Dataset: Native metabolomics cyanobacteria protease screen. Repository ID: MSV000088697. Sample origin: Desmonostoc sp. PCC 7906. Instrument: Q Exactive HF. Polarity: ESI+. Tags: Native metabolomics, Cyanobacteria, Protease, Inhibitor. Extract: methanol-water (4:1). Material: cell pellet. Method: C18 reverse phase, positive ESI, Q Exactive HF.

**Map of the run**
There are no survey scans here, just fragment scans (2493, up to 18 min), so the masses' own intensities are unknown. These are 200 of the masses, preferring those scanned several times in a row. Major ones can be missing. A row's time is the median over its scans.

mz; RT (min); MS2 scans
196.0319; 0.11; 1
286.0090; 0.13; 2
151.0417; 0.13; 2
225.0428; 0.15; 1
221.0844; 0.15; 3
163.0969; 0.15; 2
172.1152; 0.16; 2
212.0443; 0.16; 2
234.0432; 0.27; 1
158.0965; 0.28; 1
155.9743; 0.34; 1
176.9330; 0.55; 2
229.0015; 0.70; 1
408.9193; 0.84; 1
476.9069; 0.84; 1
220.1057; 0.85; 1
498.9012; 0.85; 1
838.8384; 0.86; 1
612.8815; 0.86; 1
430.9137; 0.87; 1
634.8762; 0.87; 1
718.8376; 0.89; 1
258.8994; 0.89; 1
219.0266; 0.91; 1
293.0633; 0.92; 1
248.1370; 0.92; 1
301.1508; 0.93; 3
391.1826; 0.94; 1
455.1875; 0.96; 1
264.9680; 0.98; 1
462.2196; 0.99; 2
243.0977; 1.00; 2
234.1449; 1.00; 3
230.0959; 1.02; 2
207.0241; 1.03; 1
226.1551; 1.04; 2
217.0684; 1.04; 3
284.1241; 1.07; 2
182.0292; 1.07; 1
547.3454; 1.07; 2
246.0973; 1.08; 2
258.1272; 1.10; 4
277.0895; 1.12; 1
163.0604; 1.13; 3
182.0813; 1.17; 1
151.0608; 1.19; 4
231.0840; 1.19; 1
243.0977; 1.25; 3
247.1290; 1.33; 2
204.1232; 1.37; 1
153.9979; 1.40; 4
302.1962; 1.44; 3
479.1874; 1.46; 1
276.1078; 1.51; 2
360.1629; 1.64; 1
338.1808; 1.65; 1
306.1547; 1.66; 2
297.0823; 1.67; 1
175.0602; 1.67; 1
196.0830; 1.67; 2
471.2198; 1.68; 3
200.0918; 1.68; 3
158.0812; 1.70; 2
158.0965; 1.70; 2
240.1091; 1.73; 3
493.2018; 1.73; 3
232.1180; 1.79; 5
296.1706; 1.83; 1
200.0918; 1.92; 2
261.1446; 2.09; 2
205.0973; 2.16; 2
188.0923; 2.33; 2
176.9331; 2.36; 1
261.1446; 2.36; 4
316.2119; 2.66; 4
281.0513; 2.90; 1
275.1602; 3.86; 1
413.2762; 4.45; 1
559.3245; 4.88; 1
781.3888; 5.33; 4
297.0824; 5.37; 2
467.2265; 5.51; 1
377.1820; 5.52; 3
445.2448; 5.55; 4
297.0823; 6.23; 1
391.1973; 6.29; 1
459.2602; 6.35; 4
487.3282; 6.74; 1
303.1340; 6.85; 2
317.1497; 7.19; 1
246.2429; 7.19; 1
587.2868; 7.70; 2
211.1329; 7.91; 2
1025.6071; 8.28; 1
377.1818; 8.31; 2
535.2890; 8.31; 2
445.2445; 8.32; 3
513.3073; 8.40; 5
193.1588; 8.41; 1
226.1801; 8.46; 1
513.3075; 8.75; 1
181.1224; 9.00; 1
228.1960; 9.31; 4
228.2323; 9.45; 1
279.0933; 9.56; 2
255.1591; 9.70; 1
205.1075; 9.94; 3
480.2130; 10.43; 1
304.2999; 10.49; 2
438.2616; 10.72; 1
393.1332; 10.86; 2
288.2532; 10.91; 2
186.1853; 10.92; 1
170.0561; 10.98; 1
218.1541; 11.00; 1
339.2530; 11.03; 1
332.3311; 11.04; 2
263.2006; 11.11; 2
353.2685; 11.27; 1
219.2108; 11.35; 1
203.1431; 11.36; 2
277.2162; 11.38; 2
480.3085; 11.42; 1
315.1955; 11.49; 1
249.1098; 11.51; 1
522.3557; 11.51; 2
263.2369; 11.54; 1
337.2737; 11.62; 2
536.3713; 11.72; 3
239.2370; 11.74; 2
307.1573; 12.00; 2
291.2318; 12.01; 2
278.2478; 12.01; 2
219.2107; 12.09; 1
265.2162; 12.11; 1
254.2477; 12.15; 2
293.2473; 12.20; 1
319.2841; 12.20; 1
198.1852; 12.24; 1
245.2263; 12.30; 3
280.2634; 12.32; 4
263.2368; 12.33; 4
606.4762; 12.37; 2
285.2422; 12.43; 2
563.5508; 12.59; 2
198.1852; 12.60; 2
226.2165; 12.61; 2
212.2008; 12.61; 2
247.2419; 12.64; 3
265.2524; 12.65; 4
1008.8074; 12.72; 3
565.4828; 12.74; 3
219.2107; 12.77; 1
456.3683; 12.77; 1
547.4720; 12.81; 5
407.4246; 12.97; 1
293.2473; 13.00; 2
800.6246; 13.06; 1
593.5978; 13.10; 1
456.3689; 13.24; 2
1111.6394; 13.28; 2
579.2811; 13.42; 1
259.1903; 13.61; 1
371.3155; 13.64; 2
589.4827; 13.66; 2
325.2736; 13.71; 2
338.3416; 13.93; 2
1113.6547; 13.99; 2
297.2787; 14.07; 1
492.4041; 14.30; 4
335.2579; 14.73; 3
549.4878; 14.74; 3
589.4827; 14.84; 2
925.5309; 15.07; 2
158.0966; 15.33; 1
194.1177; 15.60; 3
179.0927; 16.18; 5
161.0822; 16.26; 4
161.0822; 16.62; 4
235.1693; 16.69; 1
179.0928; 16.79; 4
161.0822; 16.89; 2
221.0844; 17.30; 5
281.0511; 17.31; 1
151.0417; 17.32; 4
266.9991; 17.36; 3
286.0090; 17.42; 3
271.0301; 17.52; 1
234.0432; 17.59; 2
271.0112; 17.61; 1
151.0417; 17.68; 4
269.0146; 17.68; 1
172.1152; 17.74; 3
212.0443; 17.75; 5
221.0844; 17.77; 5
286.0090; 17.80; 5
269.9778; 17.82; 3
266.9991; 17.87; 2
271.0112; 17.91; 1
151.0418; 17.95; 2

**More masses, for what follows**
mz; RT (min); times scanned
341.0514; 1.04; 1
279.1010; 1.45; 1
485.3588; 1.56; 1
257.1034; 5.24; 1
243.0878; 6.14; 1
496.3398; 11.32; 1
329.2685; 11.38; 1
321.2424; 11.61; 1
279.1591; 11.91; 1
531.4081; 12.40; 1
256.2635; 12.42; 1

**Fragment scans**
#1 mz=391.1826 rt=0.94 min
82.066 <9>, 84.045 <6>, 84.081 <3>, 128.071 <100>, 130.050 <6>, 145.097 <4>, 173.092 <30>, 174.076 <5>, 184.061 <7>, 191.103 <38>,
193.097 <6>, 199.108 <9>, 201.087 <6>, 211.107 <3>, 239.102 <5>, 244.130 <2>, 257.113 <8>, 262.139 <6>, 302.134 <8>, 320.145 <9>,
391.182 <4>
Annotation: [M+H]+ of C15H26N4O8; a weak lead is alanyl-gamma-glutamyl-meso-diaminopimelic acid, CC(N)C(=O)NC(CCC(=O)NC(CCCC(N)C(=O)O)C(=O)O)C(=O)O or something close to it. (p = 0.63).
Assigned peaks: 82.066 C5H8N+; 84.045 C4H6NO+; 128.071 C6H10NO2+; 130.050 C5H8NO3+; 145.097 C6H13N2O2+; 173.092 C7H13N2O3+; 174.076 C7H12NO4+; 184.061 C8H10NO4+; 191.103 C7H15N2O4+; 193.097 C10H13N2O2+; 199.108 C9H15N2O3+; 201.087 C8H13N2O4+; 391.182 precursor

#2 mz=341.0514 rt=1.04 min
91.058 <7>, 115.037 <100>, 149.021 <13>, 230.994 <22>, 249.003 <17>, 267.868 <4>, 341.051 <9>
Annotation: [M+Na]+ of C9H18O10S; probably O=S(=O)(O)CC1OC(OCC(O)CO)C(O)C(O)C1O or a near isomer. (p = 0.70). Class: Glycerolipids.
Assigned peaks: 91.058 C4H11S+; 115.037 C3H8NaO3+; 341.051 precursor

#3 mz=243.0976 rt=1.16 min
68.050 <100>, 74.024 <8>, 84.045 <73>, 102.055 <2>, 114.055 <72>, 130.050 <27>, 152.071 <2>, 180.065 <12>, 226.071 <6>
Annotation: [M+H]+ of C10H14N2O5, probably C#CCC(NC(=O)CCC(N)C(=O)O)C(=O)O. (p = 0.73). Class: Carboxylic acids and derivatives.
Candidates for C10H14N2O5 [M+H]+, with the chance of each: C#CCC(NC(=O)CCC(N)C(=O)O)C(=O)O (73%); other (27%)
Assigned peaks: 68.050 C4H6N+; 74.024 C2H4NO2+; 84.045 C4H6NO+; 114.055 C5H8NO2+ from *NC(CC#C)C(=O)O; 130.050 C5H8NO3+ from *C(=O)CCC(N)C(=O)O; 180.065 C9H10NO3+ (CH5NO2 lost); 226.071 C10H12NO5+ (NH3 lost)

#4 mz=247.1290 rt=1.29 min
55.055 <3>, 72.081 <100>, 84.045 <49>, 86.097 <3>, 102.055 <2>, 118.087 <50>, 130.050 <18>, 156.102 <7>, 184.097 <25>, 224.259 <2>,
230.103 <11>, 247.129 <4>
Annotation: [M+H]+ of C10H18N2O5, probably gamma-glutamylvaline, CC(C)C(NC(=O)CCC(N)C(=O)O)C(=O)O. (p = 0.71).
Candidates for C10H18N2O5 [M+H]+, with the chance of each: gamma-glutamylvaline, CC(C)C(NC(=O)CCC(N)C(=O)O)C(=O)O (71%); 2-amino-5-[[(1S)-1-carboxybutyl]amino]-5-oxopentanoic acid, CCCC(NC(=O)CCC(N)C(=O)O)C(=O)O (4%); other (25%)
Assigned peaks: 72.081 C4H10N+ valine immonium; 84.045 C4H6NO+; 118.087 C5H12NO2+ from *NC(C(=O)O)C(C)C; 130.050 C5H8NO3+ from *C(=O)CCC(N)C(=O)O; 156.102 C8H14NO2+ (C2H5NO3 lost); 184.097 C9H14NO3+ (CH5NO2 lost); 230.103 C10H16NO5+ (NH3 lost); 247.129 precursor

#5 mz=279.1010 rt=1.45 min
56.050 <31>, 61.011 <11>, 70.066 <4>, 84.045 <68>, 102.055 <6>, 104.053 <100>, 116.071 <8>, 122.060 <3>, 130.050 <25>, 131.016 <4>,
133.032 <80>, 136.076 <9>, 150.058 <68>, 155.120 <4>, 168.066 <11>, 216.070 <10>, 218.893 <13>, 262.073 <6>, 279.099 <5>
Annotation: gamma-Glutamylmethionine, C10H18N2O5S, [M+H]+, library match (level 2). SMILES CSCCC(N=C(O)CCC(N)C(=O)O)C(=O)O.
Assigned peaks: 56.050 C3H6N+; 61.011 C2H5S+; 84.045 C4H6NO+; 102.055 C4H8NO2+ from *CCC(N)C(=O)O; 104.053 C4H10NS+; 122.060 C7H8NO+; 130.050 C5H8NO3+; 131.016 C5H7O2S+; 133.032 C5H9O2S+ from *C(CCSC)C(=O)O; 150.058 C5H12NO2S+; 168.066 C8H10NO3+; 216.070 C9H14NO3S+ (CH5NO2 lost); 279.099 precursor

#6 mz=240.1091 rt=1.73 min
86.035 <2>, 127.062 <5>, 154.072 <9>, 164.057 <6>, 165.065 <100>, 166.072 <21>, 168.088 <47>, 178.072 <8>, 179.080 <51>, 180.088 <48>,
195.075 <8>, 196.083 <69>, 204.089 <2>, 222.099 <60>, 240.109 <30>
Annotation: Level 2: Dihydrobiopterin | C9H13N5O3 | [M+H]+ | CC(O)C(O)C1=Nc2c([nH]c(N)nc2=O)NC1.
Assigned peaks: 127.062 C4H7N4O+; 154.072 C5H8N5O+ (C4H6O2 lost); 164.057 C6H6N5O+ from *C1=Nc2c([nH]c(N)nc2=O)NC1; 165.065 C6H7N5O+•; 166.072 C6H8N5O+ from *C1=Nc2c([nH]c(N)nc2=O)NC1; 168.088 C6H10N5O+ (C3H4O2 lost); 178.072 C7H8N5O+ (C2H6O2 lost); 179.080 C7H9N5O+•; 180.088 C7H10N5O+ (C2H4O2 lost); 196.083 C7H10N5O2+ (C2H4O lost); 204.089 C9H10N5O+ (2 H2O lost); 222.099 C9H12N5O2+ (H2O lost); 240.109 precursor

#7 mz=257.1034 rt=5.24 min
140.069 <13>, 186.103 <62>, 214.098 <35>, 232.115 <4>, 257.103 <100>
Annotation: [M+H]+ of C13H12N4O2, probably Lumiflavin, Cc1cc2nc3c(O)nc(=O)nc-3n(C)c2cc1C. (p = 0.81).
Candidates for C13H12N4O2 [M+H]+, with the chance of each: Lumiflavin, Cc1cc2nc3c(O)nc(=O)nc-3n(C)c2cc1C (81%); other (19%)
Assigned peaks: 186.103 C11H12N3+ (C2HNO2 lost); 214.098 C12H12N3O+ (HNCO lost); 257.103 precursor

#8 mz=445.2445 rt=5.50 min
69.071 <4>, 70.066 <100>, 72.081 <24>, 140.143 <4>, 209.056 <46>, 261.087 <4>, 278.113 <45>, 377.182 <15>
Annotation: [M+H]+ of C23H32N4O5; a weak lead is deprenylmuscoride A, C=CC(C)(C)NC(C(=O)N1CCCC1c1nc(-c2nc(C(=O)O)c(C)o2)c(C)o1)C(C)C or something close to it. (p = 0.52).
Candidates for C23H32N4O5 [M+H]+, with the chance of each: deprenylmuscoride A, C=CC(C)(C)NC(C(=O)N1CCCC1c1nc(-c2nc(C(=O)O)c(C)o2)c(C)o1)C(C)C (43%); CC(C)=CCNC(C(=O)N1CCCC1c1nc(-c2nc(C(=O)O)c(C)o2)c(C)o1)C(C)C (in silico) (4%); other (53%)
Assigned peaks: 69.071 C5H9+; 70.066 C4H8N+; 72.081 C4H10N+; 209.056 C9H9N2O4+; 261.087 C13H13N2O4+; 278.113 C13H16N3O4+

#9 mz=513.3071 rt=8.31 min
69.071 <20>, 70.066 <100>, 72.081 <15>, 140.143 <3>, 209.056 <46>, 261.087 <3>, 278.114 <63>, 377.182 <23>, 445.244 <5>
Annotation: [M+H]+ of C28H40N4O5, probably Muscoride A, C=CC(C)(C)NC(C(=O)N1CCCC1c1nc(-c2nc(C(=O)OCC=C(C)C)c(C)o2)c(C)o1)C(C)C. (p = 0.74).
Candidates for C28H40N4O5 [M+H]+, with the chance of each: Muscoride A, C=CC(C)(C)NC(C(=O)N1CCCC1c1nc(-c2nc(C(=O)OCC=C(C)C)c(C)o2)c(C)o1)C(C)C (74%); other (26%)
Assigned peaks: 69.071 C5H9+; 70.066 C4H8N+ pyrrolinium (proline/pyrrolidine immonium); 72.081 C4H10N+ valine immonium; 209.056 C9H9N2O4+; 278.114 C13H16N3O4+; 377.182 C18H25N4O5+

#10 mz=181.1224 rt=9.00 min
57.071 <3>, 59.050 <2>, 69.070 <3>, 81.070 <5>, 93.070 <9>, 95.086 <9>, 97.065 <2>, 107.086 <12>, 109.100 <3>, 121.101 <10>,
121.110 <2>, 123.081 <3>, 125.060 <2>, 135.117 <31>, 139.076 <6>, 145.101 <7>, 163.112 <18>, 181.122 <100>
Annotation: Neutral formula C11H16O2 ([M+H]+); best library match Dihydroactinidiolide, SMILES C1=C2C(C)(C)CCCC2(C)OC1=O.
Assigned peaks: 57.071 C4H9+; 59.050 C3H7O+; 69.070 C5H9+; 81.070 C6H9+; 93.070 C7H9+ (C4H8O2 lost); 95.086 C7H11+ (C4H6O2 lost); 97.065 C6H9O+ (C5H8O lost); 107.086 C8H11+ (C3H6O2 lost); 121.101 C9H13+ (C2H4O2 lost); 123.081 C8H11O+ (C3H6O lost); 125.060 C7H9O2+ (C4H8 lost); 135.117 C10H15+ (CH2O2 lost); 139.076 C8H11O2+ (C3H6 lost); 145.101 C11H13+ (2 H2O lost); 163.112 C11H15O+ (H2O lost); 181.122 precursor

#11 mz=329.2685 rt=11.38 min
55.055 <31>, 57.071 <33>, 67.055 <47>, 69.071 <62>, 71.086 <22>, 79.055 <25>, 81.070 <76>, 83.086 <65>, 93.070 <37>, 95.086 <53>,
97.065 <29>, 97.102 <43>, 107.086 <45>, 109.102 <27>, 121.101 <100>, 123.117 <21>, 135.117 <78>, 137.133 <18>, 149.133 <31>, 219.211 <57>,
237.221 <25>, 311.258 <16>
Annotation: Lipid MG 16:1 (C19H36O4, [M+H]+); chains and positions are not fixed. (p = 0.98).
Assigned peaks: 55.055 C4H7+; 57.071 C4H9+; 67.055 C5H7+; 69.071 C5H9+; 71.086 C5H11+; 79.055 C6H7+; 81.070 C6H9+; 83.086 C6H11+; 93.070 C7H9+; 95.086 C7H11+; 97.065 C6H9O+; 97.102 C7H13+; 107.086 C8H11+; 109.102 C8H13+; 121.101 C9H13+; 123.117 C9H15+; 135.117 C10H15+; 137.133 C10H17+; 149.133 C11H17+; 219.211 C16H27+; 237.221 C16H29O+ (C3H8O3 lost)

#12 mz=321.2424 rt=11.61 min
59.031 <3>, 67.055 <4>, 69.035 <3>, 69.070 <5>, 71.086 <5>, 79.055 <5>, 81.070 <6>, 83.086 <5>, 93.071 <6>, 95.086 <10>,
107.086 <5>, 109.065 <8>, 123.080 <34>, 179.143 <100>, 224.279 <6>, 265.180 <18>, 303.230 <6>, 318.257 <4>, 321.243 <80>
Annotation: A weak lead: FA 20:4;O, C20H32O3, [M+H]+. (p = 0.50).
Assigned peaks: 69.070 C5H9+; 71.086 C5H11+; 79.055 C6H7+; 81.070 C6H9+; 83.086 C6H11+; 93.071 C7H9+; 95.086 C7H11+; 107.086 C8H11+; 109.065 C7H9O+; 123.080 C8H11O+; 179.143 C12H19O+; 265.180 C16H25O3+ (C4H8 lost); 321.243 precursor

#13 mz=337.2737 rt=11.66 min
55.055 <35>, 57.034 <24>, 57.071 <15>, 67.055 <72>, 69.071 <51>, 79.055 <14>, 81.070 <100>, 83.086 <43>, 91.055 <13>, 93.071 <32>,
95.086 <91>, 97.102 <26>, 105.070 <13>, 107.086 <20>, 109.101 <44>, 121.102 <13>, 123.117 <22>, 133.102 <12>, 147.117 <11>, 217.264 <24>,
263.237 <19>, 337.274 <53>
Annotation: Lipid MG 18:2 (C21H38O4, [M+H-H2O]+); chains and positions are not fixed. (p = 0.91).
Assigned peaks: 55.055 C4H7+; 57.034 C3H5O+; 57.071 C4H9+; 67.055 C5H7+; 69.071 C5H9+; 79.055 C6H7+; 81.070 C6H9+; 83.086 C6H11+; 91.055 C7H7+; 93.071 C7H9+; 95.086 C7H11+; 97.102 C7H13+; 105.070 C8H9+; 107.086 C8H11+; 109.101 C8H13+; 121.102 C9H13+; 123.117 C9H15+; 133.102 C10H13+; 147.117 C11H15+; 263.237 C18H31O+ (C3H6O2 lost); 337.274 precursor

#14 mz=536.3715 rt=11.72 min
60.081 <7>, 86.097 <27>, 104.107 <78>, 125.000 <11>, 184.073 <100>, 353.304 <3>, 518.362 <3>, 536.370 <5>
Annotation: Level 3: LPC 19:1 | C27H54NO7P | [M+H]+.
Assigned peaks: 60.081 C3H10N+; 86.097 C5H12N+; 104.107 C5H14NO+; 125.000 C2H6O4P+; 184.073 C5H15NO4P+; 536.370 precursor

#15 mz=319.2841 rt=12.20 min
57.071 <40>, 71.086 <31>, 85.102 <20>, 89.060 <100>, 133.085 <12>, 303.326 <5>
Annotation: Triethylene Glycol Monododecyl Ether, C18H38O4, [M+H]+, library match (level 2). SMILES CCCCCCCCCCCCOCCOCCOCCO The spectrum does not place double bonds or branches.
Assigned peaks: 57.071 C4H9+; 71.086 C5H11+; 85.102 C6H13+

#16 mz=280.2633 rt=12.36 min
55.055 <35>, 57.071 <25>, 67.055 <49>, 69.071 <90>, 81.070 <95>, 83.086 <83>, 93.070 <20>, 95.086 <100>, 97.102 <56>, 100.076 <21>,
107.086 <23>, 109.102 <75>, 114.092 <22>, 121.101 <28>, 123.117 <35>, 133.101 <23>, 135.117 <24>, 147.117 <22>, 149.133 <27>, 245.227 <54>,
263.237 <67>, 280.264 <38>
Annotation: A weak lead: FA 18:2 amide, C18H33NO, [M+H]+. (p = 0.66).
Assigned peaks: 55.055 C4H7+; 57.071 C4H9+; 67.055 C5H7+; 69.071 C5H9+; 81.070 C6H9+; 83.086 C6H11+; 93.070 C7H9+; 95.086 C7H11+; 97.102 C7H13+; 100.076 C5H10NO+; 107.086 C8H11+; 109.102 C8H13+; 114.092 C6H12NO+; 121.101 C9H13+; 123.117 C9H15+; 133.101 C10H13+; 135.117 C10H15+; 147.117 C11H15+; 149.133 C11H17+; 245.227 C18H29+ (H2O + NH3 lost); 263.237 C18H31O+ (NH3 lost); 280.264 precursor

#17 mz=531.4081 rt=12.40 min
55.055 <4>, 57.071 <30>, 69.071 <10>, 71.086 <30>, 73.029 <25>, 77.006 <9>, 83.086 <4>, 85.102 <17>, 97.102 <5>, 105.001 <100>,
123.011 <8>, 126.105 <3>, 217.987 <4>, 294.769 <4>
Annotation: [M+H]+ of C30H58O5S; probably CCCCCCCCCCCCOC(=O)CCSCCC(=O)OCCCCCCC(O)CCCCC or a near isomer. (p = 0.86).
Assigned peaks: 55.055 C4H7+; 57.071 C4H9+; 69.071 C5H9+; 71.086 C5H11+; 73.029 C3H5O2+; 77.006 C2H5OS+; 85.102 C6H13+; 97.102 C7H13+; 105.001 C3H5O2S+; 123.011 C3H7O3S+

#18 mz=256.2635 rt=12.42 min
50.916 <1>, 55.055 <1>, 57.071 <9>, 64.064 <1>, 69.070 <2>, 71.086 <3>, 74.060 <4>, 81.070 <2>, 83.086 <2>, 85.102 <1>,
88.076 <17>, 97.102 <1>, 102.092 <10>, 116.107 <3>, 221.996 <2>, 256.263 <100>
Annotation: [M+H]+ of C16H33NO; probably Palmitamide, CCCCCCCCCCCCCCCC(N)=O or a near isomer. (p = 0.88).
Assigned peaks: 55.055 C4H7+; 57.071 C4H9+; 69.070 C5H9+; 71.086 C5H11+; 74.060 C3H8NO+; 81.070 C6H9+; 83.086 C6H11+; 85.102 C6H13+; 88.076 C4H10NO+; 97.102 C7H13+; 102.092 C5H12NO+; 116.107 C6H14NO+; 256.263 precursor

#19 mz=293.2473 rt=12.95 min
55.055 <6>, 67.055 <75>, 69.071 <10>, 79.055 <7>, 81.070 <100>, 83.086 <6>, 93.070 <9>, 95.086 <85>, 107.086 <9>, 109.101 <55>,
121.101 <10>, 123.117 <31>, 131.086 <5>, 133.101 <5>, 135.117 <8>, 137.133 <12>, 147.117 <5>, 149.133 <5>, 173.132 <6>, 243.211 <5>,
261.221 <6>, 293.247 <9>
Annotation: A weak lead: FA 18:3 methyl ester, C19H32O2, [M+H]+. (p = 0.84).
Assigned peaks: 55.055 C4H7+; 67.055 C5H7+; 69.071 C5H9+; 79.055 C6H7+; 81.070 C6H9+; 83.086 C6H11+; 93.070 C7H9+; 95.086 C7H11+; 107.086 C8H11+; 109.101 C8H13+; 121.101 C9H13+; 123.117 C9H15+; 131.086 C10H11+; 133.101 C10H13+; 135.117 C10H15+; 137.133 C10H17+; 147.117 C11H15+; 149.133 C11H17+; 243.211 C18H27+; 261.221 C18H29O+ (CH4O lost); 293.247 precursor

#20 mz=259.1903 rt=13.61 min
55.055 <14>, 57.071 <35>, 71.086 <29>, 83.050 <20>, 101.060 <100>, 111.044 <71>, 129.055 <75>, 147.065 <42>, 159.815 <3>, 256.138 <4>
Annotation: [M+H]+ of C14H26O4; probably Mono(2-ethylhexyl) adipate, CCCCC(CC)COC(=O)CCCCC(=O)O or a near isomer. (p = 0.83).
Candidates for C14H26O4 [M+H]+, with the chance of each: Mono(2-ethylhexyl) adipate, CCCCC(CC)COC(=O)CCCCC(=O)O (40%); Diisobutyl adipate, CC(C)COC(=O)CCCCC(=O)OCC(C)C (4%); other (56%)
Assigned peaks: 55.055 C4H7+; 57.071 C4H9+; 71.086 C5H11+; 83.050 C5H7O+; 101.060 C5H9O2+; 111.044 C6H7O2+; 129.055 C6H9O3+; 147.065 C6H11O4+

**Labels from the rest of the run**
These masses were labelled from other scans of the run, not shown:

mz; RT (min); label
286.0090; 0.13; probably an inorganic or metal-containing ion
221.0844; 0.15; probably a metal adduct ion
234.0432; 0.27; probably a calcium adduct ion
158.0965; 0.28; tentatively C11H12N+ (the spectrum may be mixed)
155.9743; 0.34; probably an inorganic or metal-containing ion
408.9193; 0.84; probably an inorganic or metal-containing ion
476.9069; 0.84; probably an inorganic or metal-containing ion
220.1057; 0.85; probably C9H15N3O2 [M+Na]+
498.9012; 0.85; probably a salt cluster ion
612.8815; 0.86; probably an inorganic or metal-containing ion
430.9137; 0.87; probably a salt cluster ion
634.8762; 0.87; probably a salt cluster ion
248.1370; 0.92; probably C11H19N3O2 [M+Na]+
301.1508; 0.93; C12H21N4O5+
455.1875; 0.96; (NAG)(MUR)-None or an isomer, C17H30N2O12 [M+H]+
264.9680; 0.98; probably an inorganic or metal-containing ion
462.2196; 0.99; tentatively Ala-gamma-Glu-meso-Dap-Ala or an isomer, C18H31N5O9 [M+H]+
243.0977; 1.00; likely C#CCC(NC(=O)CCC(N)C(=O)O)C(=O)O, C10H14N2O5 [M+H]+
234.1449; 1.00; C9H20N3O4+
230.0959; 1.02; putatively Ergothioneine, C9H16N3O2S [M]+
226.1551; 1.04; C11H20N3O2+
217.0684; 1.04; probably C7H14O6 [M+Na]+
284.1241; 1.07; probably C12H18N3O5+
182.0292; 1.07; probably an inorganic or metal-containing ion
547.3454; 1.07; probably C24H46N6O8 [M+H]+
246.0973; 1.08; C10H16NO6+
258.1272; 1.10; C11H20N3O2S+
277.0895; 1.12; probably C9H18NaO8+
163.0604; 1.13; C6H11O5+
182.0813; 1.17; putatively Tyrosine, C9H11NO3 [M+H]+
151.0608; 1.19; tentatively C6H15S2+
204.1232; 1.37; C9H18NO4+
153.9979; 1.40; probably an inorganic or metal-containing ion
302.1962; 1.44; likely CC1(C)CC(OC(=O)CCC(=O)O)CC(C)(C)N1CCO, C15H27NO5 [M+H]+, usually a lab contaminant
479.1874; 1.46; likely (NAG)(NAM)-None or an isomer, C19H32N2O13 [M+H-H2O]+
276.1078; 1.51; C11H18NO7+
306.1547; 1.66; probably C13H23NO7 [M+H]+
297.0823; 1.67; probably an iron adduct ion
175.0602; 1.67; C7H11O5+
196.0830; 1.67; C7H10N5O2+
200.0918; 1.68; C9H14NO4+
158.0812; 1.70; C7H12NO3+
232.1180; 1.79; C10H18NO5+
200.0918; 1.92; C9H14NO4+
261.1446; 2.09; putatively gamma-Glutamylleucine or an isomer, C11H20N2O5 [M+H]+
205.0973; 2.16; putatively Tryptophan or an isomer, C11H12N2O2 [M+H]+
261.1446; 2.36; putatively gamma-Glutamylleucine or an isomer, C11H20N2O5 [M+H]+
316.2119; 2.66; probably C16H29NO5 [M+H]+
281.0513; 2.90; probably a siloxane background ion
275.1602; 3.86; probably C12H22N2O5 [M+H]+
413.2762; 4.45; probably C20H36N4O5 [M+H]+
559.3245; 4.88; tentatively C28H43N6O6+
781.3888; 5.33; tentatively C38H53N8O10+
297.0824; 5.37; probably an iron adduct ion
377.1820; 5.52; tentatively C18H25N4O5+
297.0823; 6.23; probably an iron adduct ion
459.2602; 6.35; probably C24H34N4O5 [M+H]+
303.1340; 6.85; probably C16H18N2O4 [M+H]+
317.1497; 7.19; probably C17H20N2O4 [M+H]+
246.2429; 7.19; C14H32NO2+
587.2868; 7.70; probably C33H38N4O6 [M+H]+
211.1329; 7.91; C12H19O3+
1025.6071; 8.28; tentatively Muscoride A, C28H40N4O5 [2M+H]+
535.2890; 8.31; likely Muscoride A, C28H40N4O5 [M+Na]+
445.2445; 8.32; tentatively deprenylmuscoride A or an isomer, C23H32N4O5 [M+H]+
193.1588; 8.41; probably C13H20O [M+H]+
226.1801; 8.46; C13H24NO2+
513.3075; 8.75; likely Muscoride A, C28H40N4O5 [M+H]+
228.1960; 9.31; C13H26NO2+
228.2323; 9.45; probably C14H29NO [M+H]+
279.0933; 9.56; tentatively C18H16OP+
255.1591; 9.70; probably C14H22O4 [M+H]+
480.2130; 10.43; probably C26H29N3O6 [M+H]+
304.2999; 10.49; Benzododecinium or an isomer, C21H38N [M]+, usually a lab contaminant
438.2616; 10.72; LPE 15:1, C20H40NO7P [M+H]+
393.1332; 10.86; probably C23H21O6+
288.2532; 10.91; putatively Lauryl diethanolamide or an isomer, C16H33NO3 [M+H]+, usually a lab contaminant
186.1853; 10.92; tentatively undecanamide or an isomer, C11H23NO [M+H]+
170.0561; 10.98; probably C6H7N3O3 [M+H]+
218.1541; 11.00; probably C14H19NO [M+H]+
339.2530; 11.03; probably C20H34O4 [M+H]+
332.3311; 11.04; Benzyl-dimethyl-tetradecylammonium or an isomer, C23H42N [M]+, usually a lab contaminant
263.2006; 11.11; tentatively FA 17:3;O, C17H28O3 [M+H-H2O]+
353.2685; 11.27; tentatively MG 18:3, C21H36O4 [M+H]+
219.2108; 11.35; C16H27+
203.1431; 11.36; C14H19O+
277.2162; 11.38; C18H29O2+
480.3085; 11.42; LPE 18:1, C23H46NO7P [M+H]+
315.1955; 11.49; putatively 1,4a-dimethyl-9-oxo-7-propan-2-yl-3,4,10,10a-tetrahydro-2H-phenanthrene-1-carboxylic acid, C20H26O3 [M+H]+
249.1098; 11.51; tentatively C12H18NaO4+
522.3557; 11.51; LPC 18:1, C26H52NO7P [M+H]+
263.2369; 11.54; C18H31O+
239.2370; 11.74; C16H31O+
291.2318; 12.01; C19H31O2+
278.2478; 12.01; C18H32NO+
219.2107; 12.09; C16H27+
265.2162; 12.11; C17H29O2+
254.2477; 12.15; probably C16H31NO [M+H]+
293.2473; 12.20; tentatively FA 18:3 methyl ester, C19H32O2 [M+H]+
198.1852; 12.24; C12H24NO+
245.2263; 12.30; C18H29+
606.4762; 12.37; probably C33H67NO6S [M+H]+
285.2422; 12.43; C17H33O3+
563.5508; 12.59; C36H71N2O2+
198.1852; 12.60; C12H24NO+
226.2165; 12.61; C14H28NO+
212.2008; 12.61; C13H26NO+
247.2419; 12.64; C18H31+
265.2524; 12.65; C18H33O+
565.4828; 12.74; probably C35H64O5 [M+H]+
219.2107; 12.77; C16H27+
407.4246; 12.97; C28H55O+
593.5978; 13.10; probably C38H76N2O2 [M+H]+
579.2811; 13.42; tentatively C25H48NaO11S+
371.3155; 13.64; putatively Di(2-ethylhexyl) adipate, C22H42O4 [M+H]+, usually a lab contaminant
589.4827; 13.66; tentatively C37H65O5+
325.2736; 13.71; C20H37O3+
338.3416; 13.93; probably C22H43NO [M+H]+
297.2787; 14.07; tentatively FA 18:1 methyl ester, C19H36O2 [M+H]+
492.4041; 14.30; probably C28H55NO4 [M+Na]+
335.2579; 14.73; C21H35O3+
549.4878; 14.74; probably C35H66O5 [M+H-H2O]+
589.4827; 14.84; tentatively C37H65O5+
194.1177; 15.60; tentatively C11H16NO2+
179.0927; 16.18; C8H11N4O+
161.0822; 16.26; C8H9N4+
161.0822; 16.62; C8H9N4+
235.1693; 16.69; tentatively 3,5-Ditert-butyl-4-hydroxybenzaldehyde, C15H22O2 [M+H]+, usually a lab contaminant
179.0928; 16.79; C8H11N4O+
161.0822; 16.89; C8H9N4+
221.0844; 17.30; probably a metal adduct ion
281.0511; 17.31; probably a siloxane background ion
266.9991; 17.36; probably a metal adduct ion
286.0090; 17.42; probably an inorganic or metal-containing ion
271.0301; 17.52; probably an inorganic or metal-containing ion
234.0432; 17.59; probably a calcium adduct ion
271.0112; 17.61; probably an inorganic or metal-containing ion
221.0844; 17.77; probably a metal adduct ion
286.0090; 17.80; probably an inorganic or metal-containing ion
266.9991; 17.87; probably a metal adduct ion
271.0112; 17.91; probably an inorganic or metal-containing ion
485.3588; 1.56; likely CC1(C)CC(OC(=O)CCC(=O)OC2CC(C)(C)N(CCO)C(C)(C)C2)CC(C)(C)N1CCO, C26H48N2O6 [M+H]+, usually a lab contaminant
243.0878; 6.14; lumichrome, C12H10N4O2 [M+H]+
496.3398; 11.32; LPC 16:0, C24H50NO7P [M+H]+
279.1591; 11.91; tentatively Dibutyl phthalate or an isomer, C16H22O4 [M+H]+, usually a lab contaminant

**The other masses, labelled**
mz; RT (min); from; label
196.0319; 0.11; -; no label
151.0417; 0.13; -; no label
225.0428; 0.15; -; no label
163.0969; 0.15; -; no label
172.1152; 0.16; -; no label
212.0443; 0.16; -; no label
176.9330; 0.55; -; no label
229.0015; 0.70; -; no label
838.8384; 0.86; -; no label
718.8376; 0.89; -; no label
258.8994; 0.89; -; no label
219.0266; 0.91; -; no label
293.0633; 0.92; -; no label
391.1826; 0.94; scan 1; tentatively alanyl-gamma-glutamyl-meso-diaminopimelic acid or an isomer, C15H26N4O8 [M+H]+
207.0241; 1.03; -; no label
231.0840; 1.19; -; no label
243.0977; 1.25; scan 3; likely C#CCC(NC(=O)CCC(N)C(=O)O)C(=O)O, C10H14N2O5 [M+H]+
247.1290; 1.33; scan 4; likely gamma-glutamylvaline, C10H18N2O5 [M+H]+
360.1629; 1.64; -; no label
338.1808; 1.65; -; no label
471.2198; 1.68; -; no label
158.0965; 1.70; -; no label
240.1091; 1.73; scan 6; putatively Dihydrobiopterin, C9H13N5O3 [M+H]+
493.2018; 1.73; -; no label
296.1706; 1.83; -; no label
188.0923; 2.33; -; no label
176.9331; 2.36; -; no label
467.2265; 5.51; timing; probably [M+Na]+ of the molecule that gives 445.2448 (tentatively deprenylmuscoride A or an isomer)
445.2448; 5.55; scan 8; tentatively deprenylmuscoride A or an isomer, C23H32N4O5 [M+H]+
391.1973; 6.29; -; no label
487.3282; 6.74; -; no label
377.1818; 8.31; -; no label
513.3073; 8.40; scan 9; likely Muscoride A, C28H40N4O5 [M+H]+
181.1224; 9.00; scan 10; putatively Dihydroactinidiolide, C11H16O2 [M+H]+
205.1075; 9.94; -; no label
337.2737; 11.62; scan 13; MG 18:2, C21H38O4 [M+H-H2O]+
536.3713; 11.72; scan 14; LPC 19:1, C27H54NO7P [M+H]+
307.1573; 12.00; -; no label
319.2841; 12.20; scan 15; putatively Triethylene Glycol Monododecyl Ether or an isomer, C18H38O4 [M+H]+, usually a lab contaminant
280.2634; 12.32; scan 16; tentatively FA 18:2 amide, C18H33NO [M+H]+
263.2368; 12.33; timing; probably [M+H-NH3]+ of the molecule that gives 280.2634 (tentatively FA 18:2 amide)
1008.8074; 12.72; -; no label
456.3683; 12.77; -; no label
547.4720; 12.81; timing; probably [M+H-H2O]+ of the molecule that gives 565.4828 (C35H64O5)
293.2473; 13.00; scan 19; tentatively FA 18:3 methyl ester, C19H32O2 [M+H]+
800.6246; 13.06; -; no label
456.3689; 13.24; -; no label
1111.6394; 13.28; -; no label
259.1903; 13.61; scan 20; likely Mono(2-ethylhexyl) adipate or an isomer, C14H26O4 [M+H]+, usually a lab contaminant
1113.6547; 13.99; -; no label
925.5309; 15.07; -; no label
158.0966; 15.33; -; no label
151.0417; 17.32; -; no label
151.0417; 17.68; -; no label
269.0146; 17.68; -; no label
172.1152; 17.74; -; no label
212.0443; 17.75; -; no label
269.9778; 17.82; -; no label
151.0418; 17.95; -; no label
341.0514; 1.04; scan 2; likely O=S(=O)(O)CC1OC(OCC(O)CO)C(O)C(O)C1O or an isomer, C9H18O10S [M+Na]+
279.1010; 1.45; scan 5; putatively gamma-Glutamylmethionine, C10H18N2O5S [M+H]+
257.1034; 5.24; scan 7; likely Lumiflavin, C13H12N4O2 [M+H]+
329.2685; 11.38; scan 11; MG 16:1, C19H36O4 [M+H]+
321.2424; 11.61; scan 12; tentatively FA 20:4;O, C20H32O3 [M+H]+
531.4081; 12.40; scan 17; likely CCCCCCCCCCCCOC(=O)CCSCCC(=O)OCCCCCCC(O)CCCCC or an isomer, C30H58O5S [M+H]+, usually a lab contaminant
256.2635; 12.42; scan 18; likely Palmitamide or an isomer, C16H33NO [M+H]+, usually a lab contaminant

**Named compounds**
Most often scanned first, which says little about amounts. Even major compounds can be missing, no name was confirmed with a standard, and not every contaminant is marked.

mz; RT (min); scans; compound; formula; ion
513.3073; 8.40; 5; likely Muscoride A; C28H40N4O5; [M+H]+
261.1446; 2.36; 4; putatively gamma-Glutamylleucine or an isomer; C11H20N2O5; [M+H]+
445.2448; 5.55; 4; tentatively deprenylmuscoride A or an isomer; C23H32N4O5; [M+H]+
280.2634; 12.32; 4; tentatively FA 18:2 amide; C18H33NO; [M+H]+
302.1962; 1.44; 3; likely CC1(C)CC(OC(=O)CCC(=O)O)CC(C)(C)N1CCO, usually a lab contaminant; C15H27NO5; [M+H]+
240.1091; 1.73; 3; putatively Dihydrobiopterin; C9H13N5O3; [M+H]+
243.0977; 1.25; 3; likely C#CCC(NC(=O)CCC(N)C(=O)O)C(=O)O; C10H14N2O5; [M+H]+
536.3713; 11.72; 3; LPC 19:1; C27H54NO7P; [M+H]+
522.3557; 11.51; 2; LPC 18:1; C26H52NO7P; [M+H]+
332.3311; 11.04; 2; Benzyl-dimethyl-tetradecylammonium or an isomer, usually a lab contaminant; C23H42N; [M]+
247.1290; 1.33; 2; likely gamma-glutamylvaline; C10H18N2O5; [M+H]+
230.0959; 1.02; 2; putatively Ergothioneine; C9H16N3O2S; [M]+
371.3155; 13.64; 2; putatively Di(2-ethylhexyl) adipate, usually a lab contaminant; C22H42O4; [M+H]+
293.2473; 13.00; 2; tentatively FA 18:3 methyl ester; C19H32O2; [M+H]+
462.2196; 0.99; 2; tentatively Ala-gamma-Glu-meso-Dap-Ala or an isomer; C18H31N5O9; [M+H]+
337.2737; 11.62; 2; MG 18:2; C21H38O4; [M+H-H2O]+
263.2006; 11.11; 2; tentatively FA 17:3;O; C17H28O3; [M+H-H2O]+
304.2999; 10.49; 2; Benzododecinium or an isomer, usually a lab contaminant; C21H38N; [M]+
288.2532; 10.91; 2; putatively Lauryl diethanolamide or an isomer, usually a lab contaminant; C16H33NO3; [M+H]+
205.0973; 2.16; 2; putatively Tryptophan or an isomer; C11H12N2O2; [M+H]+
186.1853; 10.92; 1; tentatively undecanamide or an isomer; C11H23NO; [M+H]+
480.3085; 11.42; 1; LPE 18:1; C23H46NO7P; [M+H]+
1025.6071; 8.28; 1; tentatively Muscoride A; C28H40N4O5; [2M+H]+
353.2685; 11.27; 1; tentatively MG 18:3; C21H36O4; [M+H]+
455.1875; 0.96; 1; (NAG)(MUR)-None or an isomer; C17H30N2O12; [M+H]+
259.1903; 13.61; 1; likely Mono(2-ethylhexyl) adipate or an isomer, usually a lab contaminant; C14H26O4; [M+H]+
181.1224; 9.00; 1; putatively Dihydroactinidiolide; C11H16O2; [M+H]+
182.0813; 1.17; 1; putatively Tyrosine; C9H11NO3; [M+H]+
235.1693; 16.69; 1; tentatively 3,5-Ditert-butyl-4-hydroxybenzaldehyde, usually a lab contaminant; C15H22O2; [M+H]+
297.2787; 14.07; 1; tentatively FA 18:1 methyl ester; C19H36O2; [M+H]+
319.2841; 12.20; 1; putatively Triethylene Glycol Monododecyl Ether or an isomer, usually a lab contaminant; C18H38O4; [M+H]+
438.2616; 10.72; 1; LPE 15:1; C20H40NO7P; [M+H]+
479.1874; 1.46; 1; likely (NAG)(NAM)-None or an isomer; C19H32N2O13; [M+H-H2O]+
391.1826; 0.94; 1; tentatively alanyl-gamma-glutamyl-meso-diaminopimelic acid or an isomer; C15H26N4O8; [M+H]+
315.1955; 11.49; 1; putatively 1,4a-dimethyl-9-oxo-7-propan-2-yl-3,4,10,10a-tetrahydro-2H-phenanthrene-1-carboxylic acid; C20H26O3; [M+H]+
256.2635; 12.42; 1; likely Palmitamide or an isomer, usually a lab contaminant; C16H33NO; [M+H]+
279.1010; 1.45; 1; putatively gamma-Glutamylmethionine; C10H18N2O5S; [M+H]+
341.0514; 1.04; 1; likely O=S(=O)(O)CC1OC(OCC(O)CO)C(O)C(O)C1O or an isomer; C9H18O10S; [M+Na]+
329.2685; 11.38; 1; MG 16:1; C19H36O4; [M+H]+
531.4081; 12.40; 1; likely CCCCCCCCCCCCOC(=O)CCSCCC(=O)OCCCCCCC(O)CCCCC or an isomer, usually a lab contaminant; C30H58O5S; [M+H]+
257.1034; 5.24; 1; likely Lumiflavin; C13H12N4O2; [M+H]+
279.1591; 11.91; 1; tentatively Dibutyl phthalate or an isomer, usually a lab contaminant; C16H22O4; [M+H]+
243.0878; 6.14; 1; lumichrome; C12H10N4O2; [M+H]+
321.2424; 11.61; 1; tentatively FA 20:4;O; C20H32O3; [M+H]+
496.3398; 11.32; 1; LPC 16:0; C24H50NO7P; [M+H]+
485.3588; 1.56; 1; likely CC1(C)CC(OC(=O)CCC(=O)OC2CC(C)(C)N(CCO)C(C)(C)C2)CC(C)(C)N1CCO, usually a lab contaminant; C26H48N2O6; [M+H]+